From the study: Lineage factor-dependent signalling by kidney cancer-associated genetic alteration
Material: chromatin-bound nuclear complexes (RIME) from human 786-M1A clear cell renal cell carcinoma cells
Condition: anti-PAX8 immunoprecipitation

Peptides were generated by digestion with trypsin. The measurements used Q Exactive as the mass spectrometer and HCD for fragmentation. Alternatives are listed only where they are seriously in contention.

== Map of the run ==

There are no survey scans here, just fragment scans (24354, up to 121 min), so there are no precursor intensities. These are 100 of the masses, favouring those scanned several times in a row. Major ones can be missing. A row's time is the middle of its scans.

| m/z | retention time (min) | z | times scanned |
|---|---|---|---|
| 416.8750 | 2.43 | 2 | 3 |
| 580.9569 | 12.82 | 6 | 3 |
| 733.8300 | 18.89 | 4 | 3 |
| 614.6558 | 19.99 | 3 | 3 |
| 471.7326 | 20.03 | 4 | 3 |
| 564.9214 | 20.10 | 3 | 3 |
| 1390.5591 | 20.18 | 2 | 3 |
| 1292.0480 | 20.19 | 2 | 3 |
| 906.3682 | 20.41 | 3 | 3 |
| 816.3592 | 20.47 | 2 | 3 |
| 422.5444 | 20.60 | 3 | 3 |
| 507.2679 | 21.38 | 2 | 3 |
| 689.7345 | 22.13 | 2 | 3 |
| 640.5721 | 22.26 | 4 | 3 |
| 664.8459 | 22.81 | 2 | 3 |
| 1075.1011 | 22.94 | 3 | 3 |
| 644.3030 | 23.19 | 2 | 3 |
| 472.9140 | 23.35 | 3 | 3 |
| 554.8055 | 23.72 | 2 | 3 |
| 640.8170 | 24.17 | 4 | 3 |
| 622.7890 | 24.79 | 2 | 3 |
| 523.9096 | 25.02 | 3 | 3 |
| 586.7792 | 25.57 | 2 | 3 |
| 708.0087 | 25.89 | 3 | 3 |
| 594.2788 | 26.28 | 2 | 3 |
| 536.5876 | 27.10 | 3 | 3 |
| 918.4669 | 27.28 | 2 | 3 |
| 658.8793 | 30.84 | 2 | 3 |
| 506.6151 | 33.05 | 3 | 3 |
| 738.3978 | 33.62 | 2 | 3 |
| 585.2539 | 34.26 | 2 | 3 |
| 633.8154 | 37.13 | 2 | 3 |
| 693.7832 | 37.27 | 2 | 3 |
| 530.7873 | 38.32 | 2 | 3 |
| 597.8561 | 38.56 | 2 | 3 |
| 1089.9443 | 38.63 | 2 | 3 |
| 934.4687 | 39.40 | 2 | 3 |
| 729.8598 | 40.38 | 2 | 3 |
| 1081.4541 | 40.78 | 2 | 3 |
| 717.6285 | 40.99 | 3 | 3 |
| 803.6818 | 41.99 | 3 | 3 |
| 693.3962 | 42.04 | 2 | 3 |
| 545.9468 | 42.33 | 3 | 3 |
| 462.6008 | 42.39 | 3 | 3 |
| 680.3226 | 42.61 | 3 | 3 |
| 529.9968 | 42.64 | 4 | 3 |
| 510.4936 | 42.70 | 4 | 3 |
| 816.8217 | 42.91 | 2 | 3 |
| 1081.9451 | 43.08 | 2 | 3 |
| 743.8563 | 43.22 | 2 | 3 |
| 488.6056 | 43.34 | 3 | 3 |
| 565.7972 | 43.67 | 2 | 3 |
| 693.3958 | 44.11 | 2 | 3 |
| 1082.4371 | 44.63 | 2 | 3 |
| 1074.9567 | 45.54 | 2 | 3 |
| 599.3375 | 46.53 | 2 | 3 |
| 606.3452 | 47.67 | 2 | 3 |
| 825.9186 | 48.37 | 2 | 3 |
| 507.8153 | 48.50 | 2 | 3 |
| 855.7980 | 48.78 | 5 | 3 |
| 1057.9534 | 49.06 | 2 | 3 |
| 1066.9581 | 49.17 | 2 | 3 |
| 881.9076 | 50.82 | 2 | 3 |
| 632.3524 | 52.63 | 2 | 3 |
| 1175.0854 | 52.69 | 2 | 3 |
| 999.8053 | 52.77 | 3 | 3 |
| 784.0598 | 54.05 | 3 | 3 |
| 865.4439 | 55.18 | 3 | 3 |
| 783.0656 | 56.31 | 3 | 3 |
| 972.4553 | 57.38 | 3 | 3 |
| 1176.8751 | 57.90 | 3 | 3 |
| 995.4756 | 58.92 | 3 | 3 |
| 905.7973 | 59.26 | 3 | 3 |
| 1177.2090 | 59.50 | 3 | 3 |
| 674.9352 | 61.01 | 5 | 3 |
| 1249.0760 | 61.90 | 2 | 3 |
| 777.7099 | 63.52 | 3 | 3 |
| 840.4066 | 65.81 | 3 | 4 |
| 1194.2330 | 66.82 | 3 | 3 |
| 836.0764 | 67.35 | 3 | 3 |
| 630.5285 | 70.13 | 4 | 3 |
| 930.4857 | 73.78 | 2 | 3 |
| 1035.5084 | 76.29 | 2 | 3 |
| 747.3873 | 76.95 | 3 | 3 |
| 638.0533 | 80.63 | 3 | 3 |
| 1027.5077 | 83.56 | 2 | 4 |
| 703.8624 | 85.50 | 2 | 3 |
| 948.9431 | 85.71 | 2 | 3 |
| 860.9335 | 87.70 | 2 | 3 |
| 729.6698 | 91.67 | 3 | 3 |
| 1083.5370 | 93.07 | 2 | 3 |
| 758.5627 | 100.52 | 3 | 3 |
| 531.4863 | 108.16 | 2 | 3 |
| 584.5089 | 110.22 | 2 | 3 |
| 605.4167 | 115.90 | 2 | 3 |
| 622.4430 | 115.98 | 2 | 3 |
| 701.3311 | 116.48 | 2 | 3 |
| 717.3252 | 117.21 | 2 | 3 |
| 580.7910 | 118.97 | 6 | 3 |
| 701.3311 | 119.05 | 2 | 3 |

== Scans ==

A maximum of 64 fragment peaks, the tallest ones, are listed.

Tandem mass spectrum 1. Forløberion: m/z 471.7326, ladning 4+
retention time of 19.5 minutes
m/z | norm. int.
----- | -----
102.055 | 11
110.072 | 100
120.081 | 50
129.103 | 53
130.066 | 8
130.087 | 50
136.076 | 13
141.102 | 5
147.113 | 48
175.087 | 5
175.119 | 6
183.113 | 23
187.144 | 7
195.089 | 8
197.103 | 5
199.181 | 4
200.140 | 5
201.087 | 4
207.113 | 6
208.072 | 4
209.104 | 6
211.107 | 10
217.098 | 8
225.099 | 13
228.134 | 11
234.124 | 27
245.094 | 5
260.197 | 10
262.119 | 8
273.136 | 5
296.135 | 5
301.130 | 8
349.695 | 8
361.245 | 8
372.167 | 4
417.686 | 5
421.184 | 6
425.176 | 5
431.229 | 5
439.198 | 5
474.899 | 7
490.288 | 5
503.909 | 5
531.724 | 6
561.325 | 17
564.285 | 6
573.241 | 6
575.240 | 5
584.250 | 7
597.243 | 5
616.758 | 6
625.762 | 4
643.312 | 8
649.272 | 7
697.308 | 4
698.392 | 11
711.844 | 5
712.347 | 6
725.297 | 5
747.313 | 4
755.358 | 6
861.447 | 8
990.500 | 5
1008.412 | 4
Interpreted peaks:
147.113 y1
260.197 y2
361.245 y3
490.288 y4
561.325 y5
698.392 y6
349.695 y6^2+
861.447 y7
431.229 y7^2+
990.500 y8
564.285 y9^2+
643.312 y11^2+
711.844 y12^2+
474.899 y12^3+
755.358 y13^2+
503.909 y13^3+
228.134 b2
129.103 y1-18
130.087 y1-17
211.107 b2-17
439.198 b8-17^2+
200.140 a2
195.089 int(HG)
197.103 int(SH-28)
201.087 int(AE)
209.104 int(HA)
225.099 int(SH)
234.124 int(NF-28)
262.119 int(NF)
273.136 int(YH-28)
296.135 int(HGT)
301.130 int(YH)
372.167 int(FSH)
425.176 int(GTHE)
102.055 immonium E
110.072 immonium H
120.081 immonium F
136.076 immonium Y
712.347 y12^2+ iso1
Interpretation: LNFSHGTHEYHAETIK
P(correct): 0.99
Protein: Pyruvate kinase PKM (PKM, P14618)

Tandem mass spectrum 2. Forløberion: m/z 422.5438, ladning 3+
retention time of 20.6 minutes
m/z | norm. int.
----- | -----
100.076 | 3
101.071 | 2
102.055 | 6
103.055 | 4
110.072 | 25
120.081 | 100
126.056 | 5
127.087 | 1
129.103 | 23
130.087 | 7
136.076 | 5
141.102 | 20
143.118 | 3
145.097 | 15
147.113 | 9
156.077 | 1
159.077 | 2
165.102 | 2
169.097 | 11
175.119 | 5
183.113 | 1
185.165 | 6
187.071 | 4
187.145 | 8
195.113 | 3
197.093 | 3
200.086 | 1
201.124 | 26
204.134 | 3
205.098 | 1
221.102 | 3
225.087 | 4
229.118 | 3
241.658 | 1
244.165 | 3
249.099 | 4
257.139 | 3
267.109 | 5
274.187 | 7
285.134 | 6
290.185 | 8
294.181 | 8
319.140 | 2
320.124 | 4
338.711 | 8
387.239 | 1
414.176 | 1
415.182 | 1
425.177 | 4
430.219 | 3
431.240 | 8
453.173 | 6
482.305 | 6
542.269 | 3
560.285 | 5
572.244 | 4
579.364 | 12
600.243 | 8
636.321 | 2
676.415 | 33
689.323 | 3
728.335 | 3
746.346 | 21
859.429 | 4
Interpreted peaks:
175.119 y1
205.098 b2
320.124 b3
746.346 b7
859.429 b8
728.335 b7-18
102.055 immonium E
120.081 immonium F
Interpretation: FGDESPLLTMR
P(correct): 0.40
Protein: BTB/POZ domain-containing protein 7 (BTBD7, Q9P203), if the peptide is right

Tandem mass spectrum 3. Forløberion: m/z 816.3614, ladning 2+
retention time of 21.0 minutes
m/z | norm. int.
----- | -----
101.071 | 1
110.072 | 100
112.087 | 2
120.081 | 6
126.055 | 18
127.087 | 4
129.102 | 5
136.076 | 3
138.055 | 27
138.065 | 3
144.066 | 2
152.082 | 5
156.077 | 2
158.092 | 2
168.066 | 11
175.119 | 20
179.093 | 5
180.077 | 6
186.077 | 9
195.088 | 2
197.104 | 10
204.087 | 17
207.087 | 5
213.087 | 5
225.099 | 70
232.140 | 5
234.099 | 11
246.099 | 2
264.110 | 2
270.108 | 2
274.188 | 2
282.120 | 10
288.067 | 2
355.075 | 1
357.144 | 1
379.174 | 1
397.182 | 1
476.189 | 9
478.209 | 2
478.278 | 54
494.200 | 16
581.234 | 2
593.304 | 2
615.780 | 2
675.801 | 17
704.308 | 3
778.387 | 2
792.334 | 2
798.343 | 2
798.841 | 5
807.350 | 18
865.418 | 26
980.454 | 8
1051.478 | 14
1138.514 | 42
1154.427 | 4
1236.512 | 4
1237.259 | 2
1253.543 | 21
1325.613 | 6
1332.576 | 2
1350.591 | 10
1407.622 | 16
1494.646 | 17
Interpreted peaks:
175.119 y1
274.188 y2
478.278 y4
593.304 y5
778.387 y7
865.418 y8
980.454 y9
1051.478 y10
1138.514 y11
1253.543 y12
1350.591 y13
675.801 y13^2+
1407.622 y14
704.308 y14^2+
1494.646 y15
225.099 b2
282.120 b3
379.174 b4
494.200 b5
581.234 b6
1154.427 b12
158.092 y1-17
1236.512 y12-17
1332.576 y13-18
207.087 b2-18
264.110 b3-18
476.189 b5-18
197.104 a2
807.350 precursor-18^2+
213.087 int(PN(deam))
270.108 int(GPN(deam))
357.144 int(SGPN(deam))
110.072 immonium H
112.087 immonium R-17
120.081 immonium F
Interpretation: HSGPN(deam)SADSANDGFVR
P(correct): 0.99
Protein: Heterogeneous nuclear ribonucleoprotein F (HNRNPF, P52597)

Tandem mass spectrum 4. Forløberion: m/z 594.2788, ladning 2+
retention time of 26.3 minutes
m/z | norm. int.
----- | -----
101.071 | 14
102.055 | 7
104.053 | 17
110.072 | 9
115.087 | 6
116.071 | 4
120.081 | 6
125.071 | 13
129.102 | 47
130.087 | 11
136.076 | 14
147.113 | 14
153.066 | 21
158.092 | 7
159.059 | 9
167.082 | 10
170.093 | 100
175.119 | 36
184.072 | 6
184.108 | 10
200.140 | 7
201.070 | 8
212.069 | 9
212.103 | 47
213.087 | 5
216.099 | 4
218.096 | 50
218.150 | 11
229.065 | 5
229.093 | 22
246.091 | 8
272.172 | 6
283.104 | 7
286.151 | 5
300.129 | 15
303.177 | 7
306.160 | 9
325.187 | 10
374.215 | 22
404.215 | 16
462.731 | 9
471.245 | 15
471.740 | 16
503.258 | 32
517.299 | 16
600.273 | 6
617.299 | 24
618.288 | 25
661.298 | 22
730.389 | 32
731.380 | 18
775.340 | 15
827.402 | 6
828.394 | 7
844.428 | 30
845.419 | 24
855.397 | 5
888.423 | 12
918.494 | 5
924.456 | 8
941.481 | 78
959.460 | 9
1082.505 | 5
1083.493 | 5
Interpreted peaks:
175.119 y1
306.160 y2
661.298 y5
775.340 y6
888.423 y7
959.460 y8
229.093 b2
300.129 b3
158.092 y1-17
212.069 b2-17
283.104 b3-17
102.055 immonium E
104.053 immonium M
Interpretation: NNALNPEEMR
P(correct): 0.99
Protein: Importin subunit alpha-7 (KPNA6, O60684)

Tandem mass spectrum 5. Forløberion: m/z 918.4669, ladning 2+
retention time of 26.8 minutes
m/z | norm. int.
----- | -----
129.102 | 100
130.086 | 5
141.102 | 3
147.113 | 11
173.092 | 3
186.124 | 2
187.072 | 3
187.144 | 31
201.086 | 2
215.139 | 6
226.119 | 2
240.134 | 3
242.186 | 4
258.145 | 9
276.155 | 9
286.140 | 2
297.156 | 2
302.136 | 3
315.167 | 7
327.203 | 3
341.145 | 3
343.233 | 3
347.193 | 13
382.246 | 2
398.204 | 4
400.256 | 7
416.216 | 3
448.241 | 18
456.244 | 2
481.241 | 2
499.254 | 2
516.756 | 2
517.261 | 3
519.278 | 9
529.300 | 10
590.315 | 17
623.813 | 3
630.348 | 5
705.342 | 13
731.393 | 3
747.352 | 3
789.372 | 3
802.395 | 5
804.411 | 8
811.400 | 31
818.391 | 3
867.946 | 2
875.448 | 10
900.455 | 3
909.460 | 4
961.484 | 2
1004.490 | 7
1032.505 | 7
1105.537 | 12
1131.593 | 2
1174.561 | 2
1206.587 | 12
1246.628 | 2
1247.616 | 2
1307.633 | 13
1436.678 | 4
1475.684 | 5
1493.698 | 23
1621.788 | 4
Interpreted peaks:
147.113 y1
276.155 y2
347.193 y3
448.241 y4
519.278 y5
590.315 y6
705.342 y7
804.411 y8
875.448 y9
1004.490 y10
1105.537 y11
1206.587 y12
1307.633 y13
1436.678 y14
1493.698 y15
747.352 y15^2+
1621.788 y16
811.400 y16^2+
867.946 y17^2+
215.139 b2
343.233 b3
400.256 b4
529.300 b5
630.348 b6
731.393 b7
961.484 b9
481.241 b9^2+
1131.593 b11
1246.628 b12
623.813 b12^2+
129.102 y1-18
130.086 y1-17
258.145 y2-18
1475.684 y15-18
802.395 y16-18^2+
382.246 b4-18
187.144 a2
909.460 precursor-18^2+
173.092 int(AT)
186.124 int(KG)
187.072 int(GE)
201.086 int(EA)
242.186 int(LK)
286.140 int(AVD)
297.156 int(KGE-18)
302.136 int(TEA)
315.167 int(KGE)
416.216 int(KGET)
Interpretation: TLKGETTTEAVDAATAEK
P(correct): 0.99
Protein: Immunoglobulin G-binding protein G (spg, P06654, Streptococcus sp.), a common contaminant

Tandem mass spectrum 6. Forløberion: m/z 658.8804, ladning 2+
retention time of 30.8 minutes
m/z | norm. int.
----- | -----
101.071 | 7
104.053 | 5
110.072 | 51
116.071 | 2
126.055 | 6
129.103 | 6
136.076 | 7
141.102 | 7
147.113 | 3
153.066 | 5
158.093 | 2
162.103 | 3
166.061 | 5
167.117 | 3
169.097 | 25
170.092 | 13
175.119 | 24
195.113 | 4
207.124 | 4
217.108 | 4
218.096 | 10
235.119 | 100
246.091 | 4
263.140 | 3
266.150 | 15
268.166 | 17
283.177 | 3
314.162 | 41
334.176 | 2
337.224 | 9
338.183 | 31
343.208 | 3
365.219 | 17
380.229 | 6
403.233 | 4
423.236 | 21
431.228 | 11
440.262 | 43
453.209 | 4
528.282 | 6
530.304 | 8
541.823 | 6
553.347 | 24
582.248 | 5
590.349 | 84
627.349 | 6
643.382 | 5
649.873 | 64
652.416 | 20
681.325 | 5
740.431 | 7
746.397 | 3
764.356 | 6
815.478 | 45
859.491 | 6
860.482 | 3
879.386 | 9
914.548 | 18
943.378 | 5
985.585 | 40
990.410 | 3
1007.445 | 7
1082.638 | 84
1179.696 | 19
Interpreted peaks:
175.119 y1
343.208 y3
440.262 y4
553.347 y5
652.416 y6
815.478 y7
914.548 y8
985.585 y9
1082.638 y10
541.823 y10^2+
1179.696 y11
590.349 y11^2+
235.119 b2
158.093 y1-17
423.236 y4-17
217.108 b2-18
314.162 b3-18
746.397 b7-18
859.491 b8-18
207.124 a2
649.873 precursor-18^2+
141.102 int(PA-28)
167.117 int(PP-28)
169.097 int(PA)
195.113 int(PP)
263.140 int(VY)
266.150 int(PPA)
268.166 int(PAV)
334.176 int(AVY)
365.219 int(PPAV)
431.228 int(PAVY)
528.282 int(PPAVY)
627.349 int(PPAVYV)
643.382 int(PAVYVL)
110.072 immonium H
136.076 immonium Y
Interpretation: HPPAVYVLPPAR
P(correct): 0.99

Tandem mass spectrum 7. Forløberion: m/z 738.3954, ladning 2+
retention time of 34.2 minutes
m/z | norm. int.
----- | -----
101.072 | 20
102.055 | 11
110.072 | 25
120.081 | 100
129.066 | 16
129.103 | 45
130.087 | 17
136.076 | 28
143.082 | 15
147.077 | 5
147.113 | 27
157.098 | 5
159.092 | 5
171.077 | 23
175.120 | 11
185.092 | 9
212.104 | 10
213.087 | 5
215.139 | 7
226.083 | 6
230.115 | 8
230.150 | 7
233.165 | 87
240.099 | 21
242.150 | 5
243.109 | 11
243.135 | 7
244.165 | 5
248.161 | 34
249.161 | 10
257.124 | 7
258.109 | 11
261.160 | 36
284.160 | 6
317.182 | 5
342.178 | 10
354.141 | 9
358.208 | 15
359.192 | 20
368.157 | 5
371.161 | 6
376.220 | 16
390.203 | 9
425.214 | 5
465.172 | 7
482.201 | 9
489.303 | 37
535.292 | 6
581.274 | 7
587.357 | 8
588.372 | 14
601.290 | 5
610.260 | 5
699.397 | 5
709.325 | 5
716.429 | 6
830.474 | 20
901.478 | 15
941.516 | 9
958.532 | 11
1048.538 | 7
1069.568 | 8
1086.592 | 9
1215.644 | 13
Interpreted peaks:
147.113 y1
248.161 y2
376.220 y3
489.303 y4
588.372 y5
716.429 y6
830.474 y7
958.532 y8
1086.592 y9
1215.644 y10
261.160 b2
390.203 b3
129.103 y1-18
130.087 y1-17
230.150 y2-18
358.208 y3-18
359.192 y3-17
1069.568 y9-17
233.165 a2
212.104 int(QT-18)
215.139 int(LE-28)
230.115 int(QT)
240.099 int(EQ-18)
242.150 int(LQ)
243.109 int(QN)
243.135 int(LE)
257.124 int(QQ)
258.109 int(EQ)
342.178 int(NQV)
101.072 immonium Q
102.055 immonium E
120.081 immonium F
Interpretation: FLEQQNQVLQTK
P(correct): 0.99
Protein: Keratin, type II cytoskeletal 1 (KRT1, P04264) (or a close relative), a common contaminant

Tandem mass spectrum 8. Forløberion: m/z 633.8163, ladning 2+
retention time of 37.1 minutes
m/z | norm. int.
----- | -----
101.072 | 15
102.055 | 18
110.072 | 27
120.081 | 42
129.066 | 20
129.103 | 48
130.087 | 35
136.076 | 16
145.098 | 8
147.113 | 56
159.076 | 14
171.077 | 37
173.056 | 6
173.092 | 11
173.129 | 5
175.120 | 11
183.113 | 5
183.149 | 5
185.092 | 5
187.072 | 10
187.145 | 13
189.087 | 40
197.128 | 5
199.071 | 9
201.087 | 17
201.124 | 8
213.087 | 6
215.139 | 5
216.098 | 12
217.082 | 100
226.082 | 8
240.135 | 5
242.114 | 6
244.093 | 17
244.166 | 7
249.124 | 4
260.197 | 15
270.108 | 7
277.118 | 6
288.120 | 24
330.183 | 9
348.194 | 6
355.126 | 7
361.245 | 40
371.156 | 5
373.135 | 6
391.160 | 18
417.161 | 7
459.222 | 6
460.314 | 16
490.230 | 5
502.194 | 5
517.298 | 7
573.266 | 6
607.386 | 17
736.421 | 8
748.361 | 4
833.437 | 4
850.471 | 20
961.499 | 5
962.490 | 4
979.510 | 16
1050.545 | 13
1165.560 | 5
Interpreted peaks:
147.113 y1
260.197 y2
979.510 y8
159.076 b2
288.120 b3
129.103 y1-18
130.087 y1-17
961.499 y8-18
962.490 y8-17
270.108 b3-18
371.156 b4-18
102.055 immonium E
120.081 immonium F
Interpretation: TGETNDFELLK
P(correct): 0.99
Protein: Putative RRN3-like protein RRN3P2 (RRN3P2, A6NIE6)

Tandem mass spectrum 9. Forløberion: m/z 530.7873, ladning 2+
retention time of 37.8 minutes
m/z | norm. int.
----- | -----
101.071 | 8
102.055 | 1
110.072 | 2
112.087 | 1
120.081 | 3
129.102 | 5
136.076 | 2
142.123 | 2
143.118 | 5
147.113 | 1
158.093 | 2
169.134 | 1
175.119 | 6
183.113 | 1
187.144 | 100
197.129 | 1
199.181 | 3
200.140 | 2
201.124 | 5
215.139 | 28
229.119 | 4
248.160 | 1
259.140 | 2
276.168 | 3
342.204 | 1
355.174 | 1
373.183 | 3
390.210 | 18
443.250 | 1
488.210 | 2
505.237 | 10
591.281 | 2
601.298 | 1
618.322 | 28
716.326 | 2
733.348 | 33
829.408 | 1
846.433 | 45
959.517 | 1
Interpreted peaks:
175.119 y1
276.168 y2
390.210 y3
505.237 y4
618.322 y5
733.348 y6
846.433 y7
959.517 y8
215.139 b2
443.250 b4
158.093 y1-17
259.140 y2-17
373.183 y3-17
488.210 y4-17
601.298 y5-17
716.326 y6-17
829.408 y7-17
197.129 b2-18
187.144 a2
201.124 int(LD-28)
229.119 int(LD)
342.204 int(LLD)
112.087 immonium R-17
Interpretation: TLLDIDNTR
P(correct): 0.99
Protein: Keratin, type I cytoskeletal 9 (KRT9, P35527) (or a close relative), a common contaminant

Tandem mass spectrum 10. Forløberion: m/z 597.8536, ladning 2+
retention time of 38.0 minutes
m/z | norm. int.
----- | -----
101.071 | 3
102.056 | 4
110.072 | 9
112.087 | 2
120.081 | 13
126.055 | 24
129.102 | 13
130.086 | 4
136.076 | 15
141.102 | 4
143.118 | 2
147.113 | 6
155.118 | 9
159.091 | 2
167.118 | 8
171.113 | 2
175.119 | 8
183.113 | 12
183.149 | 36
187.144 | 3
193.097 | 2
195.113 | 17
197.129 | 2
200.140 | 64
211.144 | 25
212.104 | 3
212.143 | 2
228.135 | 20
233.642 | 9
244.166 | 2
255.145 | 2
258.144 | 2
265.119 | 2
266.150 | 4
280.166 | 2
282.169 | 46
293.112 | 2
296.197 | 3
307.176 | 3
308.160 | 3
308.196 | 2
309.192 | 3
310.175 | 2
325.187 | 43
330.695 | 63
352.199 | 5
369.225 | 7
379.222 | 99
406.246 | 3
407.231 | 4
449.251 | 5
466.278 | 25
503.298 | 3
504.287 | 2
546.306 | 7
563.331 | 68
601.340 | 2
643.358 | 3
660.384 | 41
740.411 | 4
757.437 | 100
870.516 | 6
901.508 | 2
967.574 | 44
Interpreted peaks:
175.119 y1
369.225 y3
466.278 y4
563.331 y5
282.169 y5^2+
660.384 y6
330.695 y6^2+
757.437 y7
379.222 y7^2+
870.516 y8
967.574 y9
228.135 b2
325.187 b3
255.145 y2-17
352.199 y3-17
449.251 y4-17
546.306 y5-17
643.358 y6-17
740.411 y7-17
307.176 b3-18
308.160 b3-17
200.140 a2
167.118 int(PP-28)
183.149 int(LP-28)
195.113 int(PP)
211.144 int(LP)
308.196 int(PLP)
112.087 immonium R-17
Interpretation: NLPLPPPPPPR
P(correct): 0.99
Protein: Heterogeneous nuclear ribonucleoprotein K (HNRNPK, P61978)

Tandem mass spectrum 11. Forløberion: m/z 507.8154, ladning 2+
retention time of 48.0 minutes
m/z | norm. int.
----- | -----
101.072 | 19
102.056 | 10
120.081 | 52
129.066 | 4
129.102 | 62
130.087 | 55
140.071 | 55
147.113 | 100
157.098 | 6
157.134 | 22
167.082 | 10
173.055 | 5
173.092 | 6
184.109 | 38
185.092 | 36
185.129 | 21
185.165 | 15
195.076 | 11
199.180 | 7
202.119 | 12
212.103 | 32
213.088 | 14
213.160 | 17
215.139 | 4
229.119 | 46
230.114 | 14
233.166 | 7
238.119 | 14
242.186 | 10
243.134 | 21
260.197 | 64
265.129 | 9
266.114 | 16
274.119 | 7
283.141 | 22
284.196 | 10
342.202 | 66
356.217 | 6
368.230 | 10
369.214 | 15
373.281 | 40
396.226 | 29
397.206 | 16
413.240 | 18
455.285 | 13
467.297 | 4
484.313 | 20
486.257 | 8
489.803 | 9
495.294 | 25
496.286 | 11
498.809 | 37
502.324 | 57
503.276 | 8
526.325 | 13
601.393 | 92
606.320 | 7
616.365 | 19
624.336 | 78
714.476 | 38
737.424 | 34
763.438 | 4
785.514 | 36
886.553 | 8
Interpreted peaks:
147.113 y1
260.197 y2
373.281 y3
502.324 y4
601.393 y5
714.476 y6
785.514 y7
886.553 y8
230.114 b2
129.102 y1-18
130.087 y1-17
242.186 y2-18
484.313 y4-18
212.103 b2-18
213.088 b2-17
283.141 b3-18
396.226 b4-18
397.206 b4-17
495.294 b5-18
624.336 b6-18
737.424 b7-18
101.072 a1
202.119 a2
498.809 precursor-18^2+
157.134 int(AL-28)
173.092 int(TA)
185.129 int(AL)
185.165 int(LV-28)
213.160 int(LV)
215.139 int(EL-28)
229.119 int(VE)
243.134 int(EL)
284.196 int(ALV)
342.202 int(LVE)
356.217 int(ELL)
413.240 int(ALVE)
455.285 int(LVEL)
102.056 immonium E
Interpretation: QTALVELLK
P(correct): 0.99
Protein: Albumin (ALB, P02769, Bos taurus), a common contaminant

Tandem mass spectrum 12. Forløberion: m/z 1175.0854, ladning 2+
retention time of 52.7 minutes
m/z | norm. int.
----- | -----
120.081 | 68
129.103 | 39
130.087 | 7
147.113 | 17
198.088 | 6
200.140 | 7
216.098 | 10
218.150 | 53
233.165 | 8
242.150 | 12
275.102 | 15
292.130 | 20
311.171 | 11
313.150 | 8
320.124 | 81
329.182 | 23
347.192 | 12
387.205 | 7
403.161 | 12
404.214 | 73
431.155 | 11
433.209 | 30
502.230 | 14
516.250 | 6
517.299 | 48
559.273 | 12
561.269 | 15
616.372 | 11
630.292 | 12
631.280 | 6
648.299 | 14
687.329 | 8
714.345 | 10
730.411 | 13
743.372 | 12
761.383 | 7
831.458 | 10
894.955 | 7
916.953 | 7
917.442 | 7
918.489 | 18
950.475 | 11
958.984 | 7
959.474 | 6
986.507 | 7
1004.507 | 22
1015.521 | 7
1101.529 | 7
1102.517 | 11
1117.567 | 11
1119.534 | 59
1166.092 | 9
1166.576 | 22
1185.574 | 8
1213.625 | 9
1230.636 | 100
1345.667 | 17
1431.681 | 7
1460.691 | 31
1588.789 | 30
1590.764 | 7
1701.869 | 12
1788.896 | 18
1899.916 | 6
Interpreted peaks:
147.113 y1
218.150 y2
347.192 y3
404.214 y4
517.299 y5
616.372 y6
730.411 y7
831.458 y8
918.489 y9
1230.636 y12
1345.667 y13
1460.691 y14
1588.789 y15
1701.869 y16
1788.896 y17
894.955 y17^2+
958.984 y18^2+
1015.521 y19^2+
1117.567 y21^2+
320.124 b3
433.209 b4
561.269 b5
648.299 b6
761.383 b7
1004.507 b9
1119.534 b10
1431.681 b13
129.103 y1-18
130.087 y1-17
200.140 y2-18
329.182 y3-18
950.475 y18-17^2+
630.292 b6-18
743.372 b7-18
1101.529 b10-18
1102.517 b10-17
292.130 a3
1166.576 precursor-17^2+
198.088 int(QS-18)
216.098 int(QS)
242.150 int(IQ)
313.150 int(PSQ)
120.081 immonium F
Interpretation: N(deam)GFIQSLKDDPSQSTNVLGEAK
P(correct): 0.99
Protein: Immunoglobulin G-binding protein A (spa, P38507, Staphylococcus aureus), a common contaminant

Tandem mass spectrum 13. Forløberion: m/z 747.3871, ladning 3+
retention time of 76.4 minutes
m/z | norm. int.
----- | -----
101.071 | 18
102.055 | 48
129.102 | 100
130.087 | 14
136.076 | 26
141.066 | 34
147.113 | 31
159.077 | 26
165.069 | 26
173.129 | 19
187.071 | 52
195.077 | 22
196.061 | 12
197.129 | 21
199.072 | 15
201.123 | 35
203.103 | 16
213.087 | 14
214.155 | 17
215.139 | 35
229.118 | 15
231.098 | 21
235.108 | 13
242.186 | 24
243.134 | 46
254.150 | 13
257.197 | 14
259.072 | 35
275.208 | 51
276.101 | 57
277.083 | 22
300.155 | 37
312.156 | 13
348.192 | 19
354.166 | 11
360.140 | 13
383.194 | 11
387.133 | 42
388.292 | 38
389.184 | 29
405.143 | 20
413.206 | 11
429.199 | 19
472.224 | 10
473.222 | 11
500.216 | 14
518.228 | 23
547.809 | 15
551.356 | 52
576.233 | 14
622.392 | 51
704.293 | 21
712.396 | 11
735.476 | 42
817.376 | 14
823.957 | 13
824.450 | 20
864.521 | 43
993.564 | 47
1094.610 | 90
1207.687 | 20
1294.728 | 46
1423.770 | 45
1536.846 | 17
Interpreted peaks:
147.113 y1
275.208 y2
388.292 y3
551.356 y4
622.392 y5
735.476 y6
864.521 y7
993.564 y8
1094.610 y9
547.809 y9^2+
1207.687 y10
1294.728 y11
1423.770 y12
1536.846 y13
187.071 b2
300.155 b3
429.199 b4
576.233 b5
704.293 b6
817.376 b7
129.102 y1-18
130.087 y1-17
257.197 y2-18
823.957 y14-18^2+
824.450 y14-17^2+
159.077 a2
173.129 int(SL-28)
197.129 int(LT-18)
201.123 int(SL)
203.103 int(TE-28)
213.087 int(TE-18)
215.139 int(LT)
229.118 int(DL)
231.098 int(TE)
235.108 int(AY)
242.186 int(LK)
243.134 int(LE)
276.101 int(M(ox)Q)
277.083 int(EM(ox))
348.192 int(LAY)
360.140 int(TEE)
387.133 int(EM(ox)Q-18)
389.184 int(M(ox)QI)
405.143 int(EM(ox)Q)
473.222 int(LTEE)
518.228 int(LEM(ox)Q)
101.071 immonium Q
102.055 immonium E
136.076 immonium Y
Interpretation: ADLEM(ox)QIESLTEELAYLKK
P(correct): 0.99
Protein: Keratin, type I cytoskeletal 10 (KRT10, P13645) (or a close relative), a common contaminant

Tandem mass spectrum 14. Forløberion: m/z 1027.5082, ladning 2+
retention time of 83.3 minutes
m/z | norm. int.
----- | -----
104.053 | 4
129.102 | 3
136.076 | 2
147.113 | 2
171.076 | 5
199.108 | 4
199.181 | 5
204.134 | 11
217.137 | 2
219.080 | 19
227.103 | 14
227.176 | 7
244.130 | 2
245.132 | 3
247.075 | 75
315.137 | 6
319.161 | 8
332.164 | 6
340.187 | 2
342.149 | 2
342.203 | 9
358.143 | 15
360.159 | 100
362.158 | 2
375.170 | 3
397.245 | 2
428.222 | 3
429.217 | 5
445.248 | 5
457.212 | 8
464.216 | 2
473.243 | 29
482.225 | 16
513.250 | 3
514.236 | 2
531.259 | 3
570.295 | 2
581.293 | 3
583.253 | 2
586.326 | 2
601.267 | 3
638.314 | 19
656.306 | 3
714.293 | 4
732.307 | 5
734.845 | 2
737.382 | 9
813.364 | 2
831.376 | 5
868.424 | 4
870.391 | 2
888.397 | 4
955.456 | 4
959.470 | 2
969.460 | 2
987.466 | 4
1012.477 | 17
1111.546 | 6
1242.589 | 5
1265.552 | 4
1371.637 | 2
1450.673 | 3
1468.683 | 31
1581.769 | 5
Interpreted peaks:
147.113 y1
204.134 y2
319.161 y3
482.225 y4
581.293 y5
638.314 y6
737.382 y7
868.424 y8
955.456 y9
1012.477 y10
1111.546 y11
1242.589 y12
1371.637 y13
1468.683 y14
734.845 y14^2+
1581.769 y15
247.075 b2
360.159 b3
473.243 b4
586.326 b5
129.102 y1-18
464.216 y4-18
1450.673 y14-18
342.149 b3-18
219.080 a2
332.164 a3
445.248 a4
199.108 int(PE-28)
199.181 int(II-28)
217.137 int(MI-28)
227.103 int(PE)
227.176 int(II)
244.130 int(VGS)
245.132 int(MI)
340.187 int(LPE)
358.143 int(PEM)
375.170 int(MVGS)
457.212 int(PEMV)
514.236 int(PEMVG)
601.267 int(PEMVGS)
104.053 immonium M
136.076 immonium Y
Interpretation: DMIILPEMVGSMVGVYN(deam)GK
P(correct): 0.99
Protein: Small ribosomal subunit protein uS19 (RPS15, P62841)

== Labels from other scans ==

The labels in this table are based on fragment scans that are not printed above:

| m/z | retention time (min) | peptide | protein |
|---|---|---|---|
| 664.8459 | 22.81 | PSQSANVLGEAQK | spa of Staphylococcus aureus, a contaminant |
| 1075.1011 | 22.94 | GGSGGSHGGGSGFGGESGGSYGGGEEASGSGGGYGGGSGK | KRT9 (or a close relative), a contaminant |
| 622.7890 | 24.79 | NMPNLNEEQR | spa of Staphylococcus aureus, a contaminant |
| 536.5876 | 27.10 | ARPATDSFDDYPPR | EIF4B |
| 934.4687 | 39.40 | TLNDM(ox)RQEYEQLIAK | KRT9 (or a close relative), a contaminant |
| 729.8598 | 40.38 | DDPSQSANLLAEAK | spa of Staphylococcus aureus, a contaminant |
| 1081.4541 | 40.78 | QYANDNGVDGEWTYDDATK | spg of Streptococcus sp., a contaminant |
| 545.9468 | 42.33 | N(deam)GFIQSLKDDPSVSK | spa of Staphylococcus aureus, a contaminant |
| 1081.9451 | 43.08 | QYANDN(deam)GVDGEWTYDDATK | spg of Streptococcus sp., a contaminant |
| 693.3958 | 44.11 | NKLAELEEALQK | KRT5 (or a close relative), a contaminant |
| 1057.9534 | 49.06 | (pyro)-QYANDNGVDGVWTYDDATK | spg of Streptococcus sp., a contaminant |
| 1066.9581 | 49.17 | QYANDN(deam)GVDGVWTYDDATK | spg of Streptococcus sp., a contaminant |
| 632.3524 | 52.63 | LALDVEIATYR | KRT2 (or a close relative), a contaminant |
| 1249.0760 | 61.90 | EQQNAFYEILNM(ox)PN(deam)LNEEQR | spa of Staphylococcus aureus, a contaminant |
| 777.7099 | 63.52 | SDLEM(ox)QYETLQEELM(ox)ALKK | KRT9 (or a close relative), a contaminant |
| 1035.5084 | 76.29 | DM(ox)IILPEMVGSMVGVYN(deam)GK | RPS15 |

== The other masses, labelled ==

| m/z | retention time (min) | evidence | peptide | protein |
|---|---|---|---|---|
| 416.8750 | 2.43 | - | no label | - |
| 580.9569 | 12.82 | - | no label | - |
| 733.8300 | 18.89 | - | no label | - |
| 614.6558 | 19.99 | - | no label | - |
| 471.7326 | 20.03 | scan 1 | LNFSHGTHEYHAETIK | PKM |
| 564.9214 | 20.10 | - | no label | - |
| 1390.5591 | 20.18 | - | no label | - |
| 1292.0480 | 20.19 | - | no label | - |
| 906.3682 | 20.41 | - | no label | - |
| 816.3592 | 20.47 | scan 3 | HSGPN(deam)SADSANDGFVR | HNRNPF |
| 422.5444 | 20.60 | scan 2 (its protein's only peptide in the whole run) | FGDESPLLTMR (only a guess) | BTBD7, if the peptide is right (rests on one peptide) |
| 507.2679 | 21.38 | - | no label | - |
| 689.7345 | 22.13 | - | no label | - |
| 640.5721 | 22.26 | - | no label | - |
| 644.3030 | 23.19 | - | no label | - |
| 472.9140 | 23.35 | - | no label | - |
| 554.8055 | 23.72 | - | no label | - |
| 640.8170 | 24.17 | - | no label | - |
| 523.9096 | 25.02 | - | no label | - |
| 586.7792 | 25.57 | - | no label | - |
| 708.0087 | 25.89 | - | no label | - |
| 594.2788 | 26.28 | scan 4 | NNALNPEEMR | KPNA6 |
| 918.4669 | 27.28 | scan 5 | TLKGETTTEAVDAATAEK | spg of Streptococcus sp., a contaminant |
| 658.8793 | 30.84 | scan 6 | HPPAVYVLPPAR | - |
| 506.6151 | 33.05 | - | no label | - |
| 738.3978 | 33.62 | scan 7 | FLEQQNQVLQTK | KRT1 (or a close relative), a contaminant |
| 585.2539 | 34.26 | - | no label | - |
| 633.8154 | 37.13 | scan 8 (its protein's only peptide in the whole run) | TGETNDFELLK | RRN3P2 (rests on one peptide) |
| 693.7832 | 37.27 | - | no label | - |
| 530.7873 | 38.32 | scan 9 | TLLDIDNTR | KRT9 (or a close relative), a contaminant |
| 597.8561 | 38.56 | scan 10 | NLPLPPPPPPR | HNRNPK |
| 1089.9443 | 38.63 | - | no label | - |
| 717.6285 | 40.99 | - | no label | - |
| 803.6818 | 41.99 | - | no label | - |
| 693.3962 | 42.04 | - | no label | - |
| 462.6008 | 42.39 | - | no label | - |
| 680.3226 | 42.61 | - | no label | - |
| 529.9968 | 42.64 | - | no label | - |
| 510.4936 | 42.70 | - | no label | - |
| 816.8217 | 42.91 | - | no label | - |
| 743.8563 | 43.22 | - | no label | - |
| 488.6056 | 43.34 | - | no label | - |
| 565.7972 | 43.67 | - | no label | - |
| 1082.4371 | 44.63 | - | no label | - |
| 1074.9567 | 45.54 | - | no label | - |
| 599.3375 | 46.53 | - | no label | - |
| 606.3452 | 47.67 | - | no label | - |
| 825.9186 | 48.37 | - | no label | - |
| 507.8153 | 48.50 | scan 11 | QTALVELLK | ALB of Bos taurus, a contaminant |
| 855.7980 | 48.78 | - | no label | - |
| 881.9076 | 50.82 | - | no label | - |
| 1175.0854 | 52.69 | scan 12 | N(deam)GFIQSLKDDPSQSTNVLGEAK | spa of Staphylococcus aureus, a contaminant |
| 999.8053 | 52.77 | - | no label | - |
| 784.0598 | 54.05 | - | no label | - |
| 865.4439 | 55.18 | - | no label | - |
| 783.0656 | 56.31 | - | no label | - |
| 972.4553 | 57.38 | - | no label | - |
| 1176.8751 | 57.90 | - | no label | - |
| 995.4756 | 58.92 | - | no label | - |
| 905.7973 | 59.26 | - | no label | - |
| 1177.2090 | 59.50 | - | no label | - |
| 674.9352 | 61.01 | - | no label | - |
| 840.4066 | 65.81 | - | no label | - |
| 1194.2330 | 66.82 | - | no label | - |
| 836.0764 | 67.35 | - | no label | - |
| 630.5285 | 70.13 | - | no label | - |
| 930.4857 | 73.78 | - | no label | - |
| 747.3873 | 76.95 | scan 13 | ADLEM(ox)QIESLTEELAYLKK | KRT10 (or a close relative), a contaminant |
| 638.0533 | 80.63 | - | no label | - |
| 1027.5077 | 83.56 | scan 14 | DMIILPEMVGSMVGVYN(deam)GK | RPS15 |
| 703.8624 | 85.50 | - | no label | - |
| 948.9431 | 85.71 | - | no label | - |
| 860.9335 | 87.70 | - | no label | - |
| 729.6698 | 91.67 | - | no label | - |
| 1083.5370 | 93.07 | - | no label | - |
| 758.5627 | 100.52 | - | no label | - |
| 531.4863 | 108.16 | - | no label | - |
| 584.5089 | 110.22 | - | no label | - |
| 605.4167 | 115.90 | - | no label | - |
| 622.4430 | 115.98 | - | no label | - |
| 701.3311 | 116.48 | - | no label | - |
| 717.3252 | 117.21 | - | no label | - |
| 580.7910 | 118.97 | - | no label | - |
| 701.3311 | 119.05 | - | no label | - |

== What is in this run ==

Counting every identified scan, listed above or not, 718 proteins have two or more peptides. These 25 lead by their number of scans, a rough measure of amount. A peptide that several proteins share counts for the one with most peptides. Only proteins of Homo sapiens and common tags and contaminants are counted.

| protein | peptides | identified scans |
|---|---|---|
| Immunoglobulin G-binding protein A (spa, P38507, Staphylococcus aureus), a common contaminant | 98 | 304 |
| Albumin (ALB, P02769, Bos taurus), a common contaminant | 49 | 232 |
| Keratin, type II cytoskeletal 1 (KRT1, P04264), a common contaminant | 54 | 166 |
| Keratin, type I cytoskeletal 9 (KRT9, P35527), a common contaminant | 54 | 123 |
| Keratin, type I cytoskeletal 10 (KRT10, P13645), a common contaminant | 33 | 89 |
| Immunoglobulin G-binding protein G (spg, P06654, Streptococcus sp.), a common contaminant | 35 | 76 |
| Alpha-actinin-4 (ACTN4, O43707) | 45 | 68 |
| Keratin, type II cytoskeletal 2 epidermal (KRT2, P35908), a common contaminant | 39 | 61 |
| Filamin-A (FLNA, P21333) | 50 | 55 |
| Vimentin (VIM, P08670) | 29 | 50 |
| Pre-mRNA-processing-splicing factor 8 (PRPF8, Q6P2Q9) | 41 | 43 |
| Protein strawberry notch homolog 1 (SBNO1, A3KN83) | 34 | 40 |
| Alpha-actinin-1 (ACTN1, P12814) | 25 | 38 |
| DNA-dependent protein kinase catalytic subunit (PRKDC, P78527) | 37 | 37 |
| Desmoplakin (DSP, P15924) | 35 | 37 |
| Filamin-C (FLNC, Q14315) | 31 | 35 |
| Prelamin-A/C (LMNA, P02545) | 25 | 35 |
| Acetyl-CoA carboxylase 1 (ACACA, Q13085) | 34 | 34 |
| Keratin, type I cytoskeletal 16 (KRT16, P08779), a common contaminant | 28 | 33 |
| ATP-dependent RNA helicase A (DHX9, Q08211) | 26 | 30 |
| Heat shock cognate 71 kDa protein (HSPA8, P11142) | 24 | 30 |
| Pyruvate kinase PKM (PKM, P14618) | 19 | 28 |
| Heterogeneous nuclear ribonucleoprotein K (HNRNPK, P61978) | 17 | 28 |
| Plectin (PLEC, Q15149) | 27 | 27 |
| Heterogeneous nuclear ribonucleoprotein M (HNRNPM, P52272) | 19 | 26 |